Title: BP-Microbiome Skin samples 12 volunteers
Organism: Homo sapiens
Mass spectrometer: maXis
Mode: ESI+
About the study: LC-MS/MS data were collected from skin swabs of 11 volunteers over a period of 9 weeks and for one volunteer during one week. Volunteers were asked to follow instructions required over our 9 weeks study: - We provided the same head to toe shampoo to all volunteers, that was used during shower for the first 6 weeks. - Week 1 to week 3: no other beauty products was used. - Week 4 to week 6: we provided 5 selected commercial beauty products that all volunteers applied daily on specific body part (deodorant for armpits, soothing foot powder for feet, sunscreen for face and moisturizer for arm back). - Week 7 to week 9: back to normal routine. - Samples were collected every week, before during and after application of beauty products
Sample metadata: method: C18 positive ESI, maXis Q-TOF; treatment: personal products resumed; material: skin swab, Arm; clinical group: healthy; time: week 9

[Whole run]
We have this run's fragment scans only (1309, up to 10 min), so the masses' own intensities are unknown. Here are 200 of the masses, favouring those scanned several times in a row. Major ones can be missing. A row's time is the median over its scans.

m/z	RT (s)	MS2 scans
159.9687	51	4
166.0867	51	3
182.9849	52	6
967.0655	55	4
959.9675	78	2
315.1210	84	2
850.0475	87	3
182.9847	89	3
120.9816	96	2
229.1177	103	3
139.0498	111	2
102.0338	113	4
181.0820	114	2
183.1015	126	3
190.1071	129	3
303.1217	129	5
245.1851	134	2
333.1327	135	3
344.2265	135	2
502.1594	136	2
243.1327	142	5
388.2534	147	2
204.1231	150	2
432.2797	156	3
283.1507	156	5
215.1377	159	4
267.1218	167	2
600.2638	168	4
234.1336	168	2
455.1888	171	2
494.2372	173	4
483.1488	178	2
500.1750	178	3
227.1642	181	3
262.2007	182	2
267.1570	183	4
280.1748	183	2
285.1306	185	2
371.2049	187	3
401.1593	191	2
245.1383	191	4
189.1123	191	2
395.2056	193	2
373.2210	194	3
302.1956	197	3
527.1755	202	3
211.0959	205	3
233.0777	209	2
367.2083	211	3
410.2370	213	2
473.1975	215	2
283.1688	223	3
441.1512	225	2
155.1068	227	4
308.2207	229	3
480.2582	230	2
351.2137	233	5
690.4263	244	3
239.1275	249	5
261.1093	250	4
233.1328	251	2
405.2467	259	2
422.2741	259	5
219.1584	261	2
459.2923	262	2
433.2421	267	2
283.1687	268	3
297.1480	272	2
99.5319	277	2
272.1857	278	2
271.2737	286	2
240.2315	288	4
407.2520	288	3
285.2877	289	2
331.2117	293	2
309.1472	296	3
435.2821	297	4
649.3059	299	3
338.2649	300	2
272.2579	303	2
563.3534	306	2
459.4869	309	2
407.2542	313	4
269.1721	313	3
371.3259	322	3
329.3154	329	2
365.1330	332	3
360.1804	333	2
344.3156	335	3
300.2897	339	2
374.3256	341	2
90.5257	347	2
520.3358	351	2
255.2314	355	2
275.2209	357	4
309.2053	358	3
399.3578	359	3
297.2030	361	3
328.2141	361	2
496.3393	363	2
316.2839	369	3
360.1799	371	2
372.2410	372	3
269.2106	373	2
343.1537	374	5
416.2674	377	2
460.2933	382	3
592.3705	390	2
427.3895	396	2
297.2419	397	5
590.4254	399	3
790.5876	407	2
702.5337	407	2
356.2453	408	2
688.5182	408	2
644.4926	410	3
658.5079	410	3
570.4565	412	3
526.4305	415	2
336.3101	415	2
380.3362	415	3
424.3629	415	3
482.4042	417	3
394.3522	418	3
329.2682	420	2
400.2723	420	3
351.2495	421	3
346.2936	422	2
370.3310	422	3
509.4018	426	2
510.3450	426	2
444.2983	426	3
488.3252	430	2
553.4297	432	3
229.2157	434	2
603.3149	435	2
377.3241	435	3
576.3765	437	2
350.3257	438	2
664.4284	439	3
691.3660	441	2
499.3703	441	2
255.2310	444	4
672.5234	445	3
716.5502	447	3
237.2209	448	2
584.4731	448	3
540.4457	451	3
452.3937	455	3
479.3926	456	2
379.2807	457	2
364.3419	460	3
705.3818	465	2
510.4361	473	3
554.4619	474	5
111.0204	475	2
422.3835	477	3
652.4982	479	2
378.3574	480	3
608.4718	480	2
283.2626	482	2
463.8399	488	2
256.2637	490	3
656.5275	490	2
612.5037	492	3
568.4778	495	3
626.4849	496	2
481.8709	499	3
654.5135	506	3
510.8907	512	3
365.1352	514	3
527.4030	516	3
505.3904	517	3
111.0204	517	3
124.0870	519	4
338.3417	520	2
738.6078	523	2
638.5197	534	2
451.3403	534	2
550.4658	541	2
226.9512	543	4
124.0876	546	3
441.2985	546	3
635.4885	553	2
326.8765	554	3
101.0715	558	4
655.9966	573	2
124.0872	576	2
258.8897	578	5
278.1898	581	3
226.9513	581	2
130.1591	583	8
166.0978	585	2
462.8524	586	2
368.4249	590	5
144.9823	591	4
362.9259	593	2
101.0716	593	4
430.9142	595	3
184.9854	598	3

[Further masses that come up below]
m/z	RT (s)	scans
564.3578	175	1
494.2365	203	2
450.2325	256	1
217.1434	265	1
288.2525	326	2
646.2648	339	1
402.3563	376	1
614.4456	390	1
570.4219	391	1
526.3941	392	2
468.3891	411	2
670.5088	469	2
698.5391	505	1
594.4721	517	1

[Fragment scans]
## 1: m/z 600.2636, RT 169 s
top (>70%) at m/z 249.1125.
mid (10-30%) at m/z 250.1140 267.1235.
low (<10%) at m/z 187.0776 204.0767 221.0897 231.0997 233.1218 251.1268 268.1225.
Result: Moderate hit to Lyoniresinol 9'-glucoside, COc1cc(C2c3c(cc(OC)c(O)c3OC)CC(CO)C2COC2OC(CO)C(O)C(O)C2O)cc(OC)c1O; C28H38O13 as [M+NH4]+. The formula is firmer than the structure. The spectrum does not separate it from COc1cc(C2c3cc(OC)c(OC4OC(CO)C(O)C(O)C4O)c(OC)c3CC(CO)C2CO)cc(OC)c1O. Compound class: Lignans, neolignans and related compounds > Lignan glycosides.
Annotated peaks:
- 249.1125 C14H17O4+
- 251.1268 C14H19O4+
- 267.1235 C14H19O5+

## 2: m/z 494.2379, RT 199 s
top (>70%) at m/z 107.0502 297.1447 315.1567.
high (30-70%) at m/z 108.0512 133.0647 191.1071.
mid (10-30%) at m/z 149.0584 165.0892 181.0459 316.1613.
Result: Likely O=C(CCc1ccc(O)cc1)CC(CCc1ccc(O)cc1)OC1OC(CO)C(O)C(O)C1O or a close isomer (C25H32O9, [M+NH4]+).
Annotated peaks:
- 107.0502 C7H7O+
- 133.0647 C9H9O+
- 149.0584 C9H9O2+
- 191.1071 C12H15O2+
- 315.1567 C19H23O4+ loss of C6H13NO5
Ranked candidates for C25H32O9 [M+NH4]+:
- O=C(CCc1ccc(O)cc1)CC(CCc1ccc(O)cc1)OC1OC(CO)C(O)C(O)C1O (0.50)
- O=C(CCc1ccc(O)cc1)CC(CCc1ccc(O)cc1)OCC1OC(O)C(O)C(O)C1O (0.07)
- none of these (0.43)

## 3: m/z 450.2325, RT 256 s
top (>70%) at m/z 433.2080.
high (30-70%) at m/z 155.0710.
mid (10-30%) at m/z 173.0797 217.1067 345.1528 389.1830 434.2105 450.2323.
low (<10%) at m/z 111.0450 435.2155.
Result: Tentatively 1,4,7,14,17,20-hexaoxacyclohexacosane-8,13,21,26-tetrone, O=C1CCCCC(=O)OCCOCCOC(=O)CCCCC(=O)OCCOCCO1 (C20H32O10, [M+NH4]+). Class: Carboxylic acids and derivatives.
Annotated peaks:
- 111.0450 C6H7O2+
- 155.0710 C8H11O3+
- 173.0797 C8H13O4+
- 217.1067 C10H17O5+
- 345.1528 C16H25O8+ loss of C4H11NO2
- 389.1830 C18H29O9+ loss of C2H7NO
- 433.2080 C20H33O10+ loss of NH3
- 450.2323 C20H36NO10+ (precursor)
Ranked candidates for C20H32O10 [M+NH4]+:
- 1,4,7,14,17,20-hexaoxacyclohexacosane-8,13,21,26-tetrone, O=C1CCCCC(=O)OCCOCCOC(=O)CCCCC(=O)OCCOCCO1 (0.70)
- none of these (0.30)

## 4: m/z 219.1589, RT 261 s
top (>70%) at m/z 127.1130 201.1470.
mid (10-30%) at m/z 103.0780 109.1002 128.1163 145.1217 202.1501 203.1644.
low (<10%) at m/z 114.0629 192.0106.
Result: Probably MG 8:0, C11H22O4, as [M+H]+. A better scan would help confirm this.
Annotated peaks:
- 109.1002 C8H13+
- 127.1130 C8H15O+ loss of C3H8O3
- 145.1217 C8H17O2+ loss of C3H6O2
- 201.1470 C11H21O3+ loss of H2O

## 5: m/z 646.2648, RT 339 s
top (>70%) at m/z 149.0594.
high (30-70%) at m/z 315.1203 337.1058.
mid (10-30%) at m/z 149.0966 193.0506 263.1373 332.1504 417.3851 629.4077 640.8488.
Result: Tentatively Diethylene glycol dibenzoate, O=C(OCCOCCOC(=O)c1ccccc1)c1ccccc1 (C18H18O5, [2M+NH4]+). Another ion of the same compound would help confirm this.
Annotated peaks:
- 149.0594 C9H9O2+
- 149.0966 C10H13O+
- 193.0506 C10H9O4+
- 315.1203 C18H19O5+
- 332.1504 C18H22NO5+
- 337.1058 C20H17O5+

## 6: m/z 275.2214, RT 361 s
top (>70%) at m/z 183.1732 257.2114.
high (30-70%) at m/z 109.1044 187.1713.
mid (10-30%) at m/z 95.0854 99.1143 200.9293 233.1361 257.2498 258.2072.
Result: Lipid MG 12:0 (C15H30O4, [M+H]+); chains and positions are not fixed. Much of the strong signal is not assigned to this ion.

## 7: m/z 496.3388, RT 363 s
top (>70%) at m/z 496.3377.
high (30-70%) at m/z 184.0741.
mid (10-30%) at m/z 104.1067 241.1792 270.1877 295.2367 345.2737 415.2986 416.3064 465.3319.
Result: lysophosphatidylcholine; LPC 16:0; C24H50NO7P; [M+H]+.
Annotated peaks:
- 104.1067 C5H14NO+
- 241.1792 C14H25O3+
- 295.2367 C15H36O3P+
- 415.2986 C23H44O4P+
- 496.3377 C24H51NO7P+ (precursor)

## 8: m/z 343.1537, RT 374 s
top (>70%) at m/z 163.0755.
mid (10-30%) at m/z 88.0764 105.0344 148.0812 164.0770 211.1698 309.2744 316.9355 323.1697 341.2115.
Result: Likely Di(propylene glycol) dibenzoate, CC(COCC(C)OC(=O)c1ccccc1)OC(=O)c1ccccc1 or a close isomer (C20H22O5, [M+H]+).

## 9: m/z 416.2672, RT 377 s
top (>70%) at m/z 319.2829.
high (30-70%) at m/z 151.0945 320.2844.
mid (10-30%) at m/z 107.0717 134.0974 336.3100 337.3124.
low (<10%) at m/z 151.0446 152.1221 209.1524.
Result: Tentatively 2-[2-(2-dodecoxyethoxy)ethoxy]ethyl hydrogen sulfate, CCCCCCCCCCCCOCCOCCOCCOS(=O)(=O)O or a related isomer (C18H38O7S, [M+NH4]+). A better scan would help confirm this.
Annotated peaks:
- 209.1524 C13H21O2+
- 319.2829 C18H39O4+ loss of H3NO3S

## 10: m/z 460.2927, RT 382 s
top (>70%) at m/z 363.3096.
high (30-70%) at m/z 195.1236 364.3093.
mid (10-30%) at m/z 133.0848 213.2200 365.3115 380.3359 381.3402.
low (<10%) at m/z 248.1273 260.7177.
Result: Tentatively CCCCCCCCCCCCOCCOCCOCCOCCOS(=O)(=O)O or a related isomer (C20H42O8S, [M+NH4]+). Class: Organic sulfuric acids and derivatives. A better scan would help confirm this.
Annotated peaks:
- 133.0848 C6H13O3+
- 195.1236 C8H19O5+
- 213.2200 C14H29O+
- 363.3096 C20H43O5+ loss of H3NO3S

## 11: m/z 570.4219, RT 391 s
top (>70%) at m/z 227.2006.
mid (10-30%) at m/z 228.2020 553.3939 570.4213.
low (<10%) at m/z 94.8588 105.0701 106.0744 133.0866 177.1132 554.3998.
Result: Likely CCCCCCCCCCCC(=O)OCCOCCOCCOCCOCCOCCOCCOCCO or a close isomer (C28H56O10, [M+NH4]+).
Annotated peaks:
- 105.0701 C8H9+
- 133.0866 C6H13O3+
- 177.1132 C8H17O4+
- 227.2006 C14H27O2+
- 553.3939 C28H57O10+ loss of NH3
- 570.4213 C28H60NO10+ (precursor)

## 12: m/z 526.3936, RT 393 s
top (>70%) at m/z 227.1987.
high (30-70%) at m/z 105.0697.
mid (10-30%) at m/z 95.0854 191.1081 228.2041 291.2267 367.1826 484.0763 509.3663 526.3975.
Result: Tentatively CCCCCCCCCCCC(=O)OCCOCCOCCOCCOCCOCCOCCO or a related isomer (C26H52O9, [M+NH4]+). Class: Fatty Acyls. A better scan would help confirm this.
Annotated peaks:
- 95.0854 C7H11+
- 105.0697 C8H9+
- 191.1081 C12H15O2+
- 227.1987 C14H27O2+
- 509.3663 C26H53O9+ loss of NH3
- 526.3975 C26H56NO9+ (precursor)

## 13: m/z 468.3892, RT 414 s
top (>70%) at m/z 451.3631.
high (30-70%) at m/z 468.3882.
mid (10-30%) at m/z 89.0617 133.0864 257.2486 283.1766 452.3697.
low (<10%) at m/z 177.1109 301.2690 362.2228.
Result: Tentatively Hexaethylene glycol monododecyl ether, CCCCCCCCCCCCOCCOCCOCCOCCOCCOCCO or a related isomer (C24H50O7, [M+NH4]+). Class: Organooxygen compounds.
Annotated peaks:
- 257.2486 C16H33O2+
- 283.1766 C12H27O7+ loss of C12H27N
- 451.3631 C24H51O7+ loss of NH3
- 468.3882 C24H54NO7+ (precursor)

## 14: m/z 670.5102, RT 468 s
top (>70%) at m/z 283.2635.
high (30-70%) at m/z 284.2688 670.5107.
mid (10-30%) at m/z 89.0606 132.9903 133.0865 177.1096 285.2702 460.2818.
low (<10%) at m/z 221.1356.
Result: Tentatively CCCCCCCCCCCCCCCC(=O)OCCOCCOCCOCCOCCOCCOCCOCCOCCO or a related isomer (C34H68O11, [M+NH4]+). Class: Fatty Acyls. A better scan would help confirm this.
Annotated peaks:
- 89.0606 C4H9O2+
- 133.0865 C6H13O3+
- 283.2635 C18H35O2+
- 670.5107 C34H72NO11+ (precursor)

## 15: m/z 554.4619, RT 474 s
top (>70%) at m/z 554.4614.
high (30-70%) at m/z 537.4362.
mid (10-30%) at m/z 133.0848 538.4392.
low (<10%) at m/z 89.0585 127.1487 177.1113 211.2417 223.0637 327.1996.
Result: Tentatively CCCCCCCCCCCCCCCOCCOCCOCCOCCOCCOCCOCCO or a related isomer (C29H60O8, [M+NH4]+). Class: Organooxygen compounds.
Annotated peaks:
- 127.1487 C9H19+
- 211.2417 C15H31+
- 327.1996 C14H31O8+
- 537.4362 C29H61O8+ loss of NH3
- 554.4614 C29H64NO8+ (precursor)

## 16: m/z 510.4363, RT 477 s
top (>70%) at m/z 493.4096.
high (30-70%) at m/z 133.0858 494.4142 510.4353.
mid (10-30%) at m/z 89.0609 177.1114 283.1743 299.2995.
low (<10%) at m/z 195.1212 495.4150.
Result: Tentatively CCCCCCCCCCCCCCCOCCOCCOCCOCCOCCOCCO or a related isomer (C27H56O7, [M+NH4]+). Class: Organooxygen compounds.
Annotated peaks:
- 195.1212 C8H19O5+
- 283.1743 C12H27O7+
- 493.4096 C27H57O7+ loss of NH3
- 510.4353 C27H60NO7+ (precursor)

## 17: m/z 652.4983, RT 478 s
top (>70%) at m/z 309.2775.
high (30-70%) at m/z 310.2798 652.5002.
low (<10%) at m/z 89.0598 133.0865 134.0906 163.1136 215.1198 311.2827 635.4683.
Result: Tentatively CCCCCCCCC=CCCCCCCCC(=O)OCCOCCOCCOCCOCCOCCOCCOCCO or a related isomer (C34H66O10, [M+NH4]+). Class: Fatty Acyls. A better scan would help confirm this.
Annotated peaks:
- 309.2775 C20H37O2+
- 635.4683 C34H67O10+ loss of NH3
- 652.5002 C34H70NO10+ (precursor)

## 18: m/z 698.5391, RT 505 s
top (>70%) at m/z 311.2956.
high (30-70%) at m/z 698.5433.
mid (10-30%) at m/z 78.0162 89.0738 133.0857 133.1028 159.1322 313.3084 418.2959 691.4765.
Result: Tentatively CCCCCCCCCCCCCCCCCC(=O)OCCOCCOCCOCCOCCOCCOCCOCCOCCO or a related isomer (C36H72O11, [M+NH4]+).

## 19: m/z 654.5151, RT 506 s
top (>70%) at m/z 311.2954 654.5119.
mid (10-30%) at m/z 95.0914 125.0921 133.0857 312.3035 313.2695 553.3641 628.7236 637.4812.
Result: Tentatively CCCCCCCCCCCCCCCCCC(=O)OCCOCCOCCOCCOCCOCCOCCOCCO or a related isomer (C34H68O10, [M+NH4]+).

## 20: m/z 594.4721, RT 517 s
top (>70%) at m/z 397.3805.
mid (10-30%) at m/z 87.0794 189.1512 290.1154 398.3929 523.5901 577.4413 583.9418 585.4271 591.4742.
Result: Tentatively Daucosterol, CCC(CCC(C)C1CCC2C3CC=C4CC(OC5OC(CO)C(O)C(O)C5O)CCC4(C)C3CCC12C)C(C)C or a related isomer (C35H60O6, [M+NH4]+).

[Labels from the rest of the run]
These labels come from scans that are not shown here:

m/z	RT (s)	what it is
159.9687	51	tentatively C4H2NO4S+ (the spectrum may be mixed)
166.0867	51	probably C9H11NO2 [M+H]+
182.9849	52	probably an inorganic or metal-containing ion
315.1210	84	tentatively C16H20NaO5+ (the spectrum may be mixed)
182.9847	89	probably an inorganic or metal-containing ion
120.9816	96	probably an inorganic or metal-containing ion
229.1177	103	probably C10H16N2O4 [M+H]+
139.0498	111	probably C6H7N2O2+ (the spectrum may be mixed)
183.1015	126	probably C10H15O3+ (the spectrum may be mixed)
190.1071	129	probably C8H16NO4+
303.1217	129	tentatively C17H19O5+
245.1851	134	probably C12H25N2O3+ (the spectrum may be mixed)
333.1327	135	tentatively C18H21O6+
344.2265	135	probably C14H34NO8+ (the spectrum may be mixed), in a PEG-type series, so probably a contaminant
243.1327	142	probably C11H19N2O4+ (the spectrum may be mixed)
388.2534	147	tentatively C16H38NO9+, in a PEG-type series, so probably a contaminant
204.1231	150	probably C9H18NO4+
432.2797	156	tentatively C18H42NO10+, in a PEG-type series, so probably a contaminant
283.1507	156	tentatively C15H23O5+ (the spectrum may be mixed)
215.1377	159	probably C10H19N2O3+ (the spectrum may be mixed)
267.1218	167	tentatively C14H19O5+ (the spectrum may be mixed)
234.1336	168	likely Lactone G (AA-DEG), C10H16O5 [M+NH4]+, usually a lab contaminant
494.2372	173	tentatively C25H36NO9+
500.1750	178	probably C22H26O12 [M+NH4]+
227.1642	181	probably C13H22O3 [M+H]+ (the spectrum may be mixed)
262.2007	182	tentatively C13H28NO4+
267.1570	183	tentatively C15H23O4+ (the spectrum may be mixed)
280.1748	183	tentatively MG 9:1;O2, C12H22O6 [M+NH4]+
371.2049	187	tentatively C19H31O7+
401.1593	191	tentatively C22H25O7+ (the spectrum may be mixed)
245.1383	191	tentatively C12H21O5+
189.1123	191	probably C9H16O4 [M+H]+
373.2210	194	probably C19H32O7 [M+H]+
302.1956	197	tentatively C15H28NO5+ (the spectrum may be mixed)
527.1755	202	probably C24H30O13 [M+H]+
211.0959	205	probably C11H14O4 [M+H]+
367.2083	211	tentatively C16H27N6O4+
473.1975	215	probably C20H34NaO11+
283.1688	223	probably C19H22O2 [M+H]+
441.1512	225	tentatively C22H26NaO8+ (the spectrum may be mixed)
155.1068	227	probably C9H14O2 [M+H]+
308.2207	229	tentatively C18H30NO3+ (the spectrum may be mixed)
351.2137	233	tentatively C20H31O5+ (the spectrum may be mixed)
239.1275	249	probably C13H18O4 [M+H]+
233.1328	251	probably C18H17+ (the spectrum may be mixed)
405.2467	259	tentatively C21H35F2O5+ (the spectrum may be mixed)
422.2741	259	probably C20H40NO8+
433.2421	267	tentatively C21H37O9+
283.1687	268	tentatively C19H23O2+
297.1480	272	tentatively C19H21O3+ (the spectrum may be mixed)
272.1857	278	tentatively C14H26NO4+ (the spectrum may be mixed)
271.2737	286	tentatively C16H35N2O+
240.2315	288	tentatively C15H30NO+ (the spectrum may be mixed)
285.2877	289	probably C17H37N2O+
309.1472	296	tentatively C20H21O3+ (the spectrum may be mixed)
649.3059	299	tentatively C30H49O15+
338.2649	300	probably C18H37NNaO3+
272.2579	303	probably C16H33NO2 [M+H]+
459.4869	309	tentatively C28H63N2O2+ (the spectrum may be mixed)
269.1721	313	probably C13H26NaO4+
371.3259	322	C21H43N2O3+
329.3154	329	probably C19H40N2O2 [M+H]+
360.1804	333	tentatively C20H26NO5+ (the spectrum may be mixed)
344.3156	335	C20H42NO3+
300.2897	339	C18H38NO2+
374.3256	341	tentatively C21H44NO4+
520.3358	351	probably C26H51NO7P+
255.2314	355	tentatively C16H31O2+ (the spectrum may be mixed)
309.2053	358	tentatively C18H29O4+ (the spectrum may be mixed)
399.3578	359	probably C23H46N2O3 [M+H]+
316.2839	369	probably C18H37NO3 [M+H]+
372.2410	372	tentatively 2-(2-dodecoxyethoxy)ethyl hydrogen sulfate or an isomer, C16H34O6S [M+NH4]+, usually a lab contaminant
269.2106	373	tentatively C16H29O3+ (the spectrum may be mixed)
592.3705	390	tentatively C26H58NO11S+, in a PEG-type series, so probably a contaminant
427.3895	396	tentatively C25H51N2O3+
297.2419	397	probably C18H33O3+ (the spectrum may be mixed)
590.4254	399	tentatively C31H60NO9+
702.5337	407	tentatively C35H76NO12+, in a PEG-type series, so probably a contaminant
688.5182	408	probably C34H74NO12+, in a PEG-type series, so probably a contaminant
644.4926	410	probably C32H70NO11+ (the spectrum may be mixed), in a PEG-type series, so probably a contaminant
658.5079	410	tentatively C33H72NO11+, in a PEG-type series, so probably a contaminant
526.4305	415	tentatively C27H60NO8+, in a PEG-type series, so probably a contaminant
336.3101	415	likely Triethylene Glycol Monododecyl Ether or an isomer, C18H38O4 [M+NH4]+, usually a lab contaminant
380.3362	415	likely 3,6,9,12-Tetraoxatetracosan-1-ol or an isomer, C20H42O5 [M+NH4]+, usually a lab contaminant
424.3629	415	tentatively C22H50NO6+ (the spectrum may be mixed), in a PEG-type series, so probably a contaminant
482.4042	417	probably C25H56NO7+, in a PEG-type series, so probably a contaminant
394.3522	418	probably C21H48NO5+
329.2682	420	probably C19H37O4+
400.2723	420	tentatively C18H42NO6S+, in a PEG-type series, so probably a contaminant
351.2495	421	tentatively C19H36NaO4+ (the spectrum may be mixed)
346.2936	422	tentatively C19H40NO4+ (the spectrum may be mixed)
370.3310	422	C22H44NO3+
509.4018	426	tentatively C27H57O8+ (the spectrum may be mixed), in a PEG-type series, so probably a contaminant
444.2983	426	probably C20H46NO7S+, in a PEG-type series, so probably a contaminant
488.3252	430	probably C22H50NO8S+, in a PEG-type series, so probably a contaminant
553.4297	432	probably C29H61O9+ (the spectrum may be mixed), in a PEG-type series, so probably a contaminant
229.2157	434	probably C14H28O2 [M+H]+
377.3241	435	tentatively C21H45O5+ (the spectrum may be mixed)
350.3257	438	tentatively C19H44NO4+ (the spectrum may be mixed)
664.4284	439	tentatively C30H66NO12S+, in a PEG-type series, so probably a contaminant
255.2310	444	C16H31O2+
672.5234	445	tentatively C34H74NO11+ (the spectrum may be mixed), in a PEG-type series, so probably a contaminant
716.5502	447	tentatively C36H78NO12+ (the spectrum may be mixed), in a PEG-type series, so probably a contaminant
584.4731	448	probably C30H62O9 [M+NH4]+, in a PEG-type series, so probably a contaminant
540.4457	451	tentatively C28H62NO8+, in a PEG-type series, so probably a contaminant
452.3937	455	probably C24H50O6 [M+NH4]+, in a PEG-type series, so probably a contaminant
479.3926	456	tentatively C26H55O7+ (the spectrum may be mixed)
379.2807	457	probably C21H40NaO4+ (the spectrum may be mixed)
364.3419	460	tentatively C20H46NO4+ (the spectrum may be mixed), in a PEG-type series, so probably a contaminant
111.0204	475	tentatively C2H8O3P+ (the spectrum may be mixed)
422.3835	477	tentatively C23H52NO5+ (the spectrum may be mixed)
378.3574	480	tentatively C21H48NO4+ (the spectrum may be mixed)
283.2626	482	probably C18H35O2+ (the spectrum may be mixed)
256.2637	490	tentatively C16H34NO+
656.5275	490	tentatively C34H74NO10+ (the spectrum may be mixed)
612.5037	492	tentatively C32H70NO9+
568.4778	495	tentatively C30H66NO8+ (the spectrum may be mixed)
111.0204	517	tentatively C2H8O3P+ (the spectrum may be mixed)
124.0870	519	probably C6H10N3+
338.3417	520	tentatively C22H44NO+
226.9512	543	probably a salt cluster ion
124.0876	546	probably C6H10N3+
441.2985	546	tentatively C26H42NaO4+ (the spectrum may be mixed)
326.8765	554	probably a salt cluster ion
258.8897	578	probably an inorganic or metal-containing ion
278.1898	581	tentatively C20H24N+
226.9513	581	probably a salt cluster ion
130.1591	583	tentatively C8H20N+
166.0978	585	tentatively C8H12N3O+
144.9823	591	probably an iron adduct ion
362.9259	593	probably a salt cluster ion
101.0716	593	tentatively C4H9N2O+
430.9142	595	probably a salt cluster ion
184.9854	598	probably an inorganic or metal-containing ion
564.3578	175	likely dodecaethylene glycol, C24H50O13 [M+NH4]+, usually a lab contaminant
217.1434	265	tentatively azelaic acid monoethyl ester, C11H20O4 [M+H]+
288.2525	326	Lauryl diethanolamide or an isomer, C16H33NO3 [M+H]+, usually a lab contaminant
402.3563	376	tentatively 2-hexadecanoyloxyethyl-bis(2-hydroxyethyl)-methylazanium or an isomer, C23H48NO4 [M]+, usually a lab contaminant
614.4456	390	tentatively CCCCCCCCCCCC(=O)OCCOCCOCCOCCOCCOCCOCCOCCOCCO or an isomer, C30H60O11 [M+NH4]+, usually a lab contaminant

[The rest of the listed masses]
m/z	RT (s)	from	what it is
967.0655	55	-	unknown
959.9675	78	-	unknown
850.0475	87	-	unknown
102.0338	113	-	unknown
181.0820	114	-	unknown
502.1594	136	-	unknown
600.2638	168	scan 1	tentatively Lyoniresinol 9'-glucoside or an isomer, C28H38O13 [M+NH4]+
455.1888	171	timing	probably [2M+Na]+ of the molecule that gives 234.1336 (likely Lactone G (AA-DEG)), usually a lab contaminant
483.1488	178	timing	probably [M+H]+ of the molecule that gives 500.1750 (C22H26O12)
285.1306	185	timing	probably [M+Na]+ of the molecule that gives 280.1748 (tentatively MG 9:1;O2)
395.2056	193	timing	probably [M+Na]+ of the molecule that gives 373.2210 (C19H32O7)
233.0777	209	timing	probably [M+Na]+ of the molecule that gives 211.0959 (C11H14O4)
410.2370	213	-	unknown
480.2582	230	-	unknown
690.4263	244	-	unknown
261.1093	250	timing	probably [M+Na]+ of the molecule that gives 239.1275 (C13H18O4)
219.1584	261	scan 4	likely MG 8:0, C11H22O4 [M+H]+
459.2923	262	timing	probably [2M+Na]+ of the molecule that gives 219.1584 (likely MG 8:0)
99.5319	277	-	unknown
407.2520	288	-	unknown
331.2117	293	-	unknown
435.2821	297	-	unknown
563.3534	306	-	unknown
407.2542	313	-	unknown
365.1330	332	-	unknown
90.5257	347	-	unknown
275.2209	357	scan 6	likely MG 12:0, C15H30O4 [M+H]+ (the spectrum may be mixed)
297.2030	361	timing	probably [M+Na]+ of the molecule that gives 275.2209 (likely MG 12:0)
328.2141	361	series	probably an ethoxylated polymer, in a series with steps of C2H4O
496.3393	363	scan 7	LPC 16:0, C24H50NO7P [M+H]+
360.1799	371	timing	probably [M+NH4]+ of the molecule that gives 343.1537 (likely Di(propylene glycol) dibenzoate or an isomer), usually a lab contaminant
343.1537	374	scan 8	likely Di(propylene glycol) dibenzoate or an isomer, C20H22O5 [M+H]+, usually a lab contaminant
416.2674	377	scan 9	tentatively 2-[2-(2-dodecoxyethoxy)ethoxy]ethyl hydrogen sulfate or an isomer, C18H38O7S [M+NH4]+, usually a lab contaminant
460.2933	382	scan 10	tentatively CCCCCCCCCCCCOCCOCCOCCOCCOS(=O)(=O)O or an isomer, C20H42O8S [M+NH4]+, usually a lab contaminant
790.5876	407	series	probably an ethoxylated polymer, in a series with steps of C2H4O
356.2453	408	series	probably an ethoxylated polymer, in a series with steps of C2H4O
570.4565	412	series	probably an ethoxylated polymer, in a series with steps of C2H4O
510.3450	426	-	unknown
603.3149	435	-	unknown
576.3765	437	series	probably an ethoxylated polymer, in a series with steps of C2H4O
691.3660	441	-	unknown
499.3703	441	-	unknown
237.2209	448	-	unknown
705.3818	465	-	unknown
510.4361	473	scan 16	tentatively CCCCCCCCCCCCCCCOCCOCCOCCOCCOCCOCCO or an isomer, C27H56O7 [M+NH4]+, usually a lab contaminant
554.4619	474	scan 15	tentatively CCCCCCCCCCCCCCCOCCOCCOCCOCCOCCOCCOCCO or an isomer, C29H60O8 [M+NH4]+, usually a lab contaminant
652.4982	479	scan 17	tentatively CCCCCCCCC=CCCCCCCCC(=O)OCCOCCOCCOCCOCCOCCOCCOCCO or an isomer, C34H66O10 [M+NH4]+, usually a lab contaminant
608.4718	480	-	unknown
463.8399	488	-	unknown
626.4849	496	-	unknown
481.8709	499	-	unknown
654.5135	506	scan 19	tentatively CCCCCCCCCCCCCCCCCC(=O)OCCOCCOCCOCCOCCOCCOCCOCCO or an isomer, C34H68O10 [M+NH4]+, usually a lab contaminant
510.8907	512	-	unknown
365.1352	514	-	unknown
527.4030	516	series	probably an ethoxylated polymer, in a series with steps of C2H4O
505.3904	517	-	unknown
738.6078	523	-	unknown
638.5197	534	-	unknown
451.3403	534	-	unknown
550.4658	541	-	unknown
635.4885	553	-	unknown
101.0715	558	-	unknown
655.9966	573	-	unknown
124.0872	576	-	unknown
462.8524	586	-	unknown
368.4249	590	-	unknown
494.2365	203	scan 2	likely O=C(CCc1ccc(O)cc1)CC(CCc1ccc(O)cc1)OC1OC(CO)C(O)C(O)C1O or an isomer, C25H32O9 [M+NH4]+
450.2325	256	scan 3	tentatively 1,4,7,14,17,20-hexaoxacyclohexacosane-8,13,21,26-tetrone, C20H32O10 [M+NH4]+, usually a lab contaminant
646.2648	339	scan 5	tentatively Diethylene glycol dibenzoate, C18H18O5 [2M+NH4]+, usually a lab contaminant
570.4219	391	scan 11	likely CCCCCCCCCCCC(=O)OCCOCCOCCOCCOCCOCCOCCOCCO or an isomer, C28H56O10 [M+NH4]+, usually a lab contaminant
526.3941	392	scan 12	tentatively CCCCCCCCCCCC(=O)OCCOCCOCCOCCOCCOCCOCCO or an isomer, C26H52O9 [M+NH4]+, usually a lab contaminant
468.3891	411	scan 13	tentatively Hexaethylene glycol monododecyl ether or an isomer, C24H50O7 [M+NH4]+, usually a lab contaminant
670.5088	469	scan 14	tentatively CCCCCCCCCCCCCCCC(=O)OCCOCCOCCOCCOCCOCCOCCOCCOCCO or an isomer, C34H68O11 [M+NH4]+, usually a lab contaminant
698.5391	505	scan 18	tentatively CCCCCCCCCCCCCCCCCC(=O)OCCOCCOCCOCCOCCOCCOCCOCCOCCO or an isomer, C36H72O11 [M+NH4]+, usually a lab contaminant
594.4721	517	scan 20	tentatively Daucosterol or an isomer, C35H60O6 [M+NH4]+

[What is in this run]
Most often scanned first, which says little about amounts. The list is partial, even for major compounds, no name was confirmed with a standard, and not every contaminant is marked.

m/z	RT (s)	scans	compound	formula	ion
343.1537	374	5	likely Di(propylene glycol) dibenzoate or an isomer, usually a lab contaminant	C20H22O5	[M+H]+
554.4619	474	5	tentatively CCCCCCCCCCCCCCCOCCOCCOCCOCCOCCOCCOCCO or an isomer, usually a lab contaminant	C29H60O8	[M+NH4]+
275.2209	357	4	likely MG 12:0 (the spectrum may be mixed)	C15H30O4	[M+H]+
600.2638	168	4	tentatively Lyoniresinol 9'-glucoside or an isomer	C28H38O13	[M+NH4]+
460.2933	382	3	tentatively CCCCCCCCCCCCOCCOCCOCCOCCOS(=O)(=O)O or an isomer, usually a lab contaminant	C20H42O8S	[M+NH4]+
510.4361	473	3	tentatively CCCCCCCCCCCCCCCOCCOCCOCCOCCOCCOCCO or an isomer, usually a lab contaminant	C27H56O7	[M+NH4]+
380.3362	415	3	likely 3,6,9,12-Tetraoxatetracosan-1-ol or an isomer, usually a lab contaminant	C20H42O5	[M+NH4]+
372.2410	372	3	tentatively 2-(2-dodecoxyethoxy)ethyl hydrogen sulfate or an isomer, usually a lab contaminant	C16H34O6S	[M+NH4]+
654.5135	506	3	tentatively CCCCCCCCCCCCCCCCCC(=O)OCCOCCOCCOCCOCCOCCOCCOCCO or an isomer, usually a lab contaminant	C34H68O10	[M+NH4]+
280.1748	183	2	tentatively MG 9:1;O2	C12H22O6	[M+NH4]+
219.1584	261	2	likely MG 8:0	C11H22O4	[M+H]+
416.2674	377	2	tentatively 2-[2-(2-dodecoxyethoxy)ethoxy]ethyl hydrogen sulfate or an isomer, usually a lab contaminant	C18H38O7S	[M+NH4]+
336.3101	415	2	likely Triethylene Glycol Monododecyl Ether or an isomer, usually a lab contaminant	C18H38O4	[M+NH4]+
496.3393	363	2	LPC 16:0	C24H50NO7P	[M+H]+
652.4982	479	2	tentatively CCCCCCCCC=CCCCCCCCC(=O)OCCOCCOCCOCCOCCOCCOCCOCCO or an isomer, usually a lab contaminant	C34H66O10	[M+NH4]+
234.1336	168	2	likely Lactone G (AA-DEG), usually a lab contaminant	C10H16O5	[M+NH4]+
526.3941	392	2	tentatively CCCCCCCCCCCC(=O)OCCOCCOCCOCCOCCOCCOCCO or an isomer, usually a lab contaminant	C26H52O9	[M+NH4]+
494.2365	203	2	likely O=C(CCc1ccc(O)cc1)CC(CCc1ccc(O)cc1)OC1OC(CO)C(O)C(O)C1O or an isomer	C25H32O9	[M+NH4]+
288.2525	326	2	Lauryl diethanolamide or an isomer, usually a lab contaminant	C16H33NO3	[M+H]+
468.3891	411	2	tentatively Hexaethylene glycol monododecyl ether or an isomer, usually a lab contaminant	C24H50O7	[M+NH4]+
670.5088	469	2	tentatively CCCCCCCCCCCCCCCC(=O)OCCOCCOCCOCCOCCOCCOCCOCCOCCO or an isomer, usually a lab contaminant	C34H68O11	[M+NH4]+
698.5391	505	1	tentatively CCCCCCCCCCCCCCCCCC(=O)OCCOCCOCCOCCOCCOCCOCCOCCOCCO or an isomer, usually a lab contaminant	C36H72O11	[M+NH4]+
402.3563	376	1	tentatively 2-hexadecanoyloxyethyl-bis(2-hydroxyethyl)-methylazanium or an isomer, usually a lab contaminant	C23H48NO4	[M]+
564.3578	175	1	likely dodecaethylene glycol, usually a lab contaminant	C24H50O13	[M+NH4]+
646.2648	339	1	tentatively Diethylene glycol dibenzoate, usually a lab contaminant	C18H18O5	[2M+NH4]+
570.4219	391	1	likely CCCCCCCCCCCC(=O)OCCOCCOCCOCCOCCOCCOCCOCCO or an isomer, usually a lab contaminant	C28H56O10	[M+NH4]+
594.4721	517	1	tentatively Daucosterol or an isomer	C35H60O6	[M+NH4]+
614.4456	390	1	tentatively CCCCCCCCCCCC(=O)OCCOCCOCCOCCOCCOCCOCCOCCOCCO or an isomer, usually a lab contaminant	C30H60O11	[M+NH4]+
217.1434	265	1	tentatively azelaic acid monoethyl ester	C11H20O4	[M+H]+
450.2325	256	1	tentatively 1,4,7,14,17,20-hexaoxacyclohexacosane-8,13,21,26-tetrone, usually a lab contaminant	C20H32O10	[M+NH4]+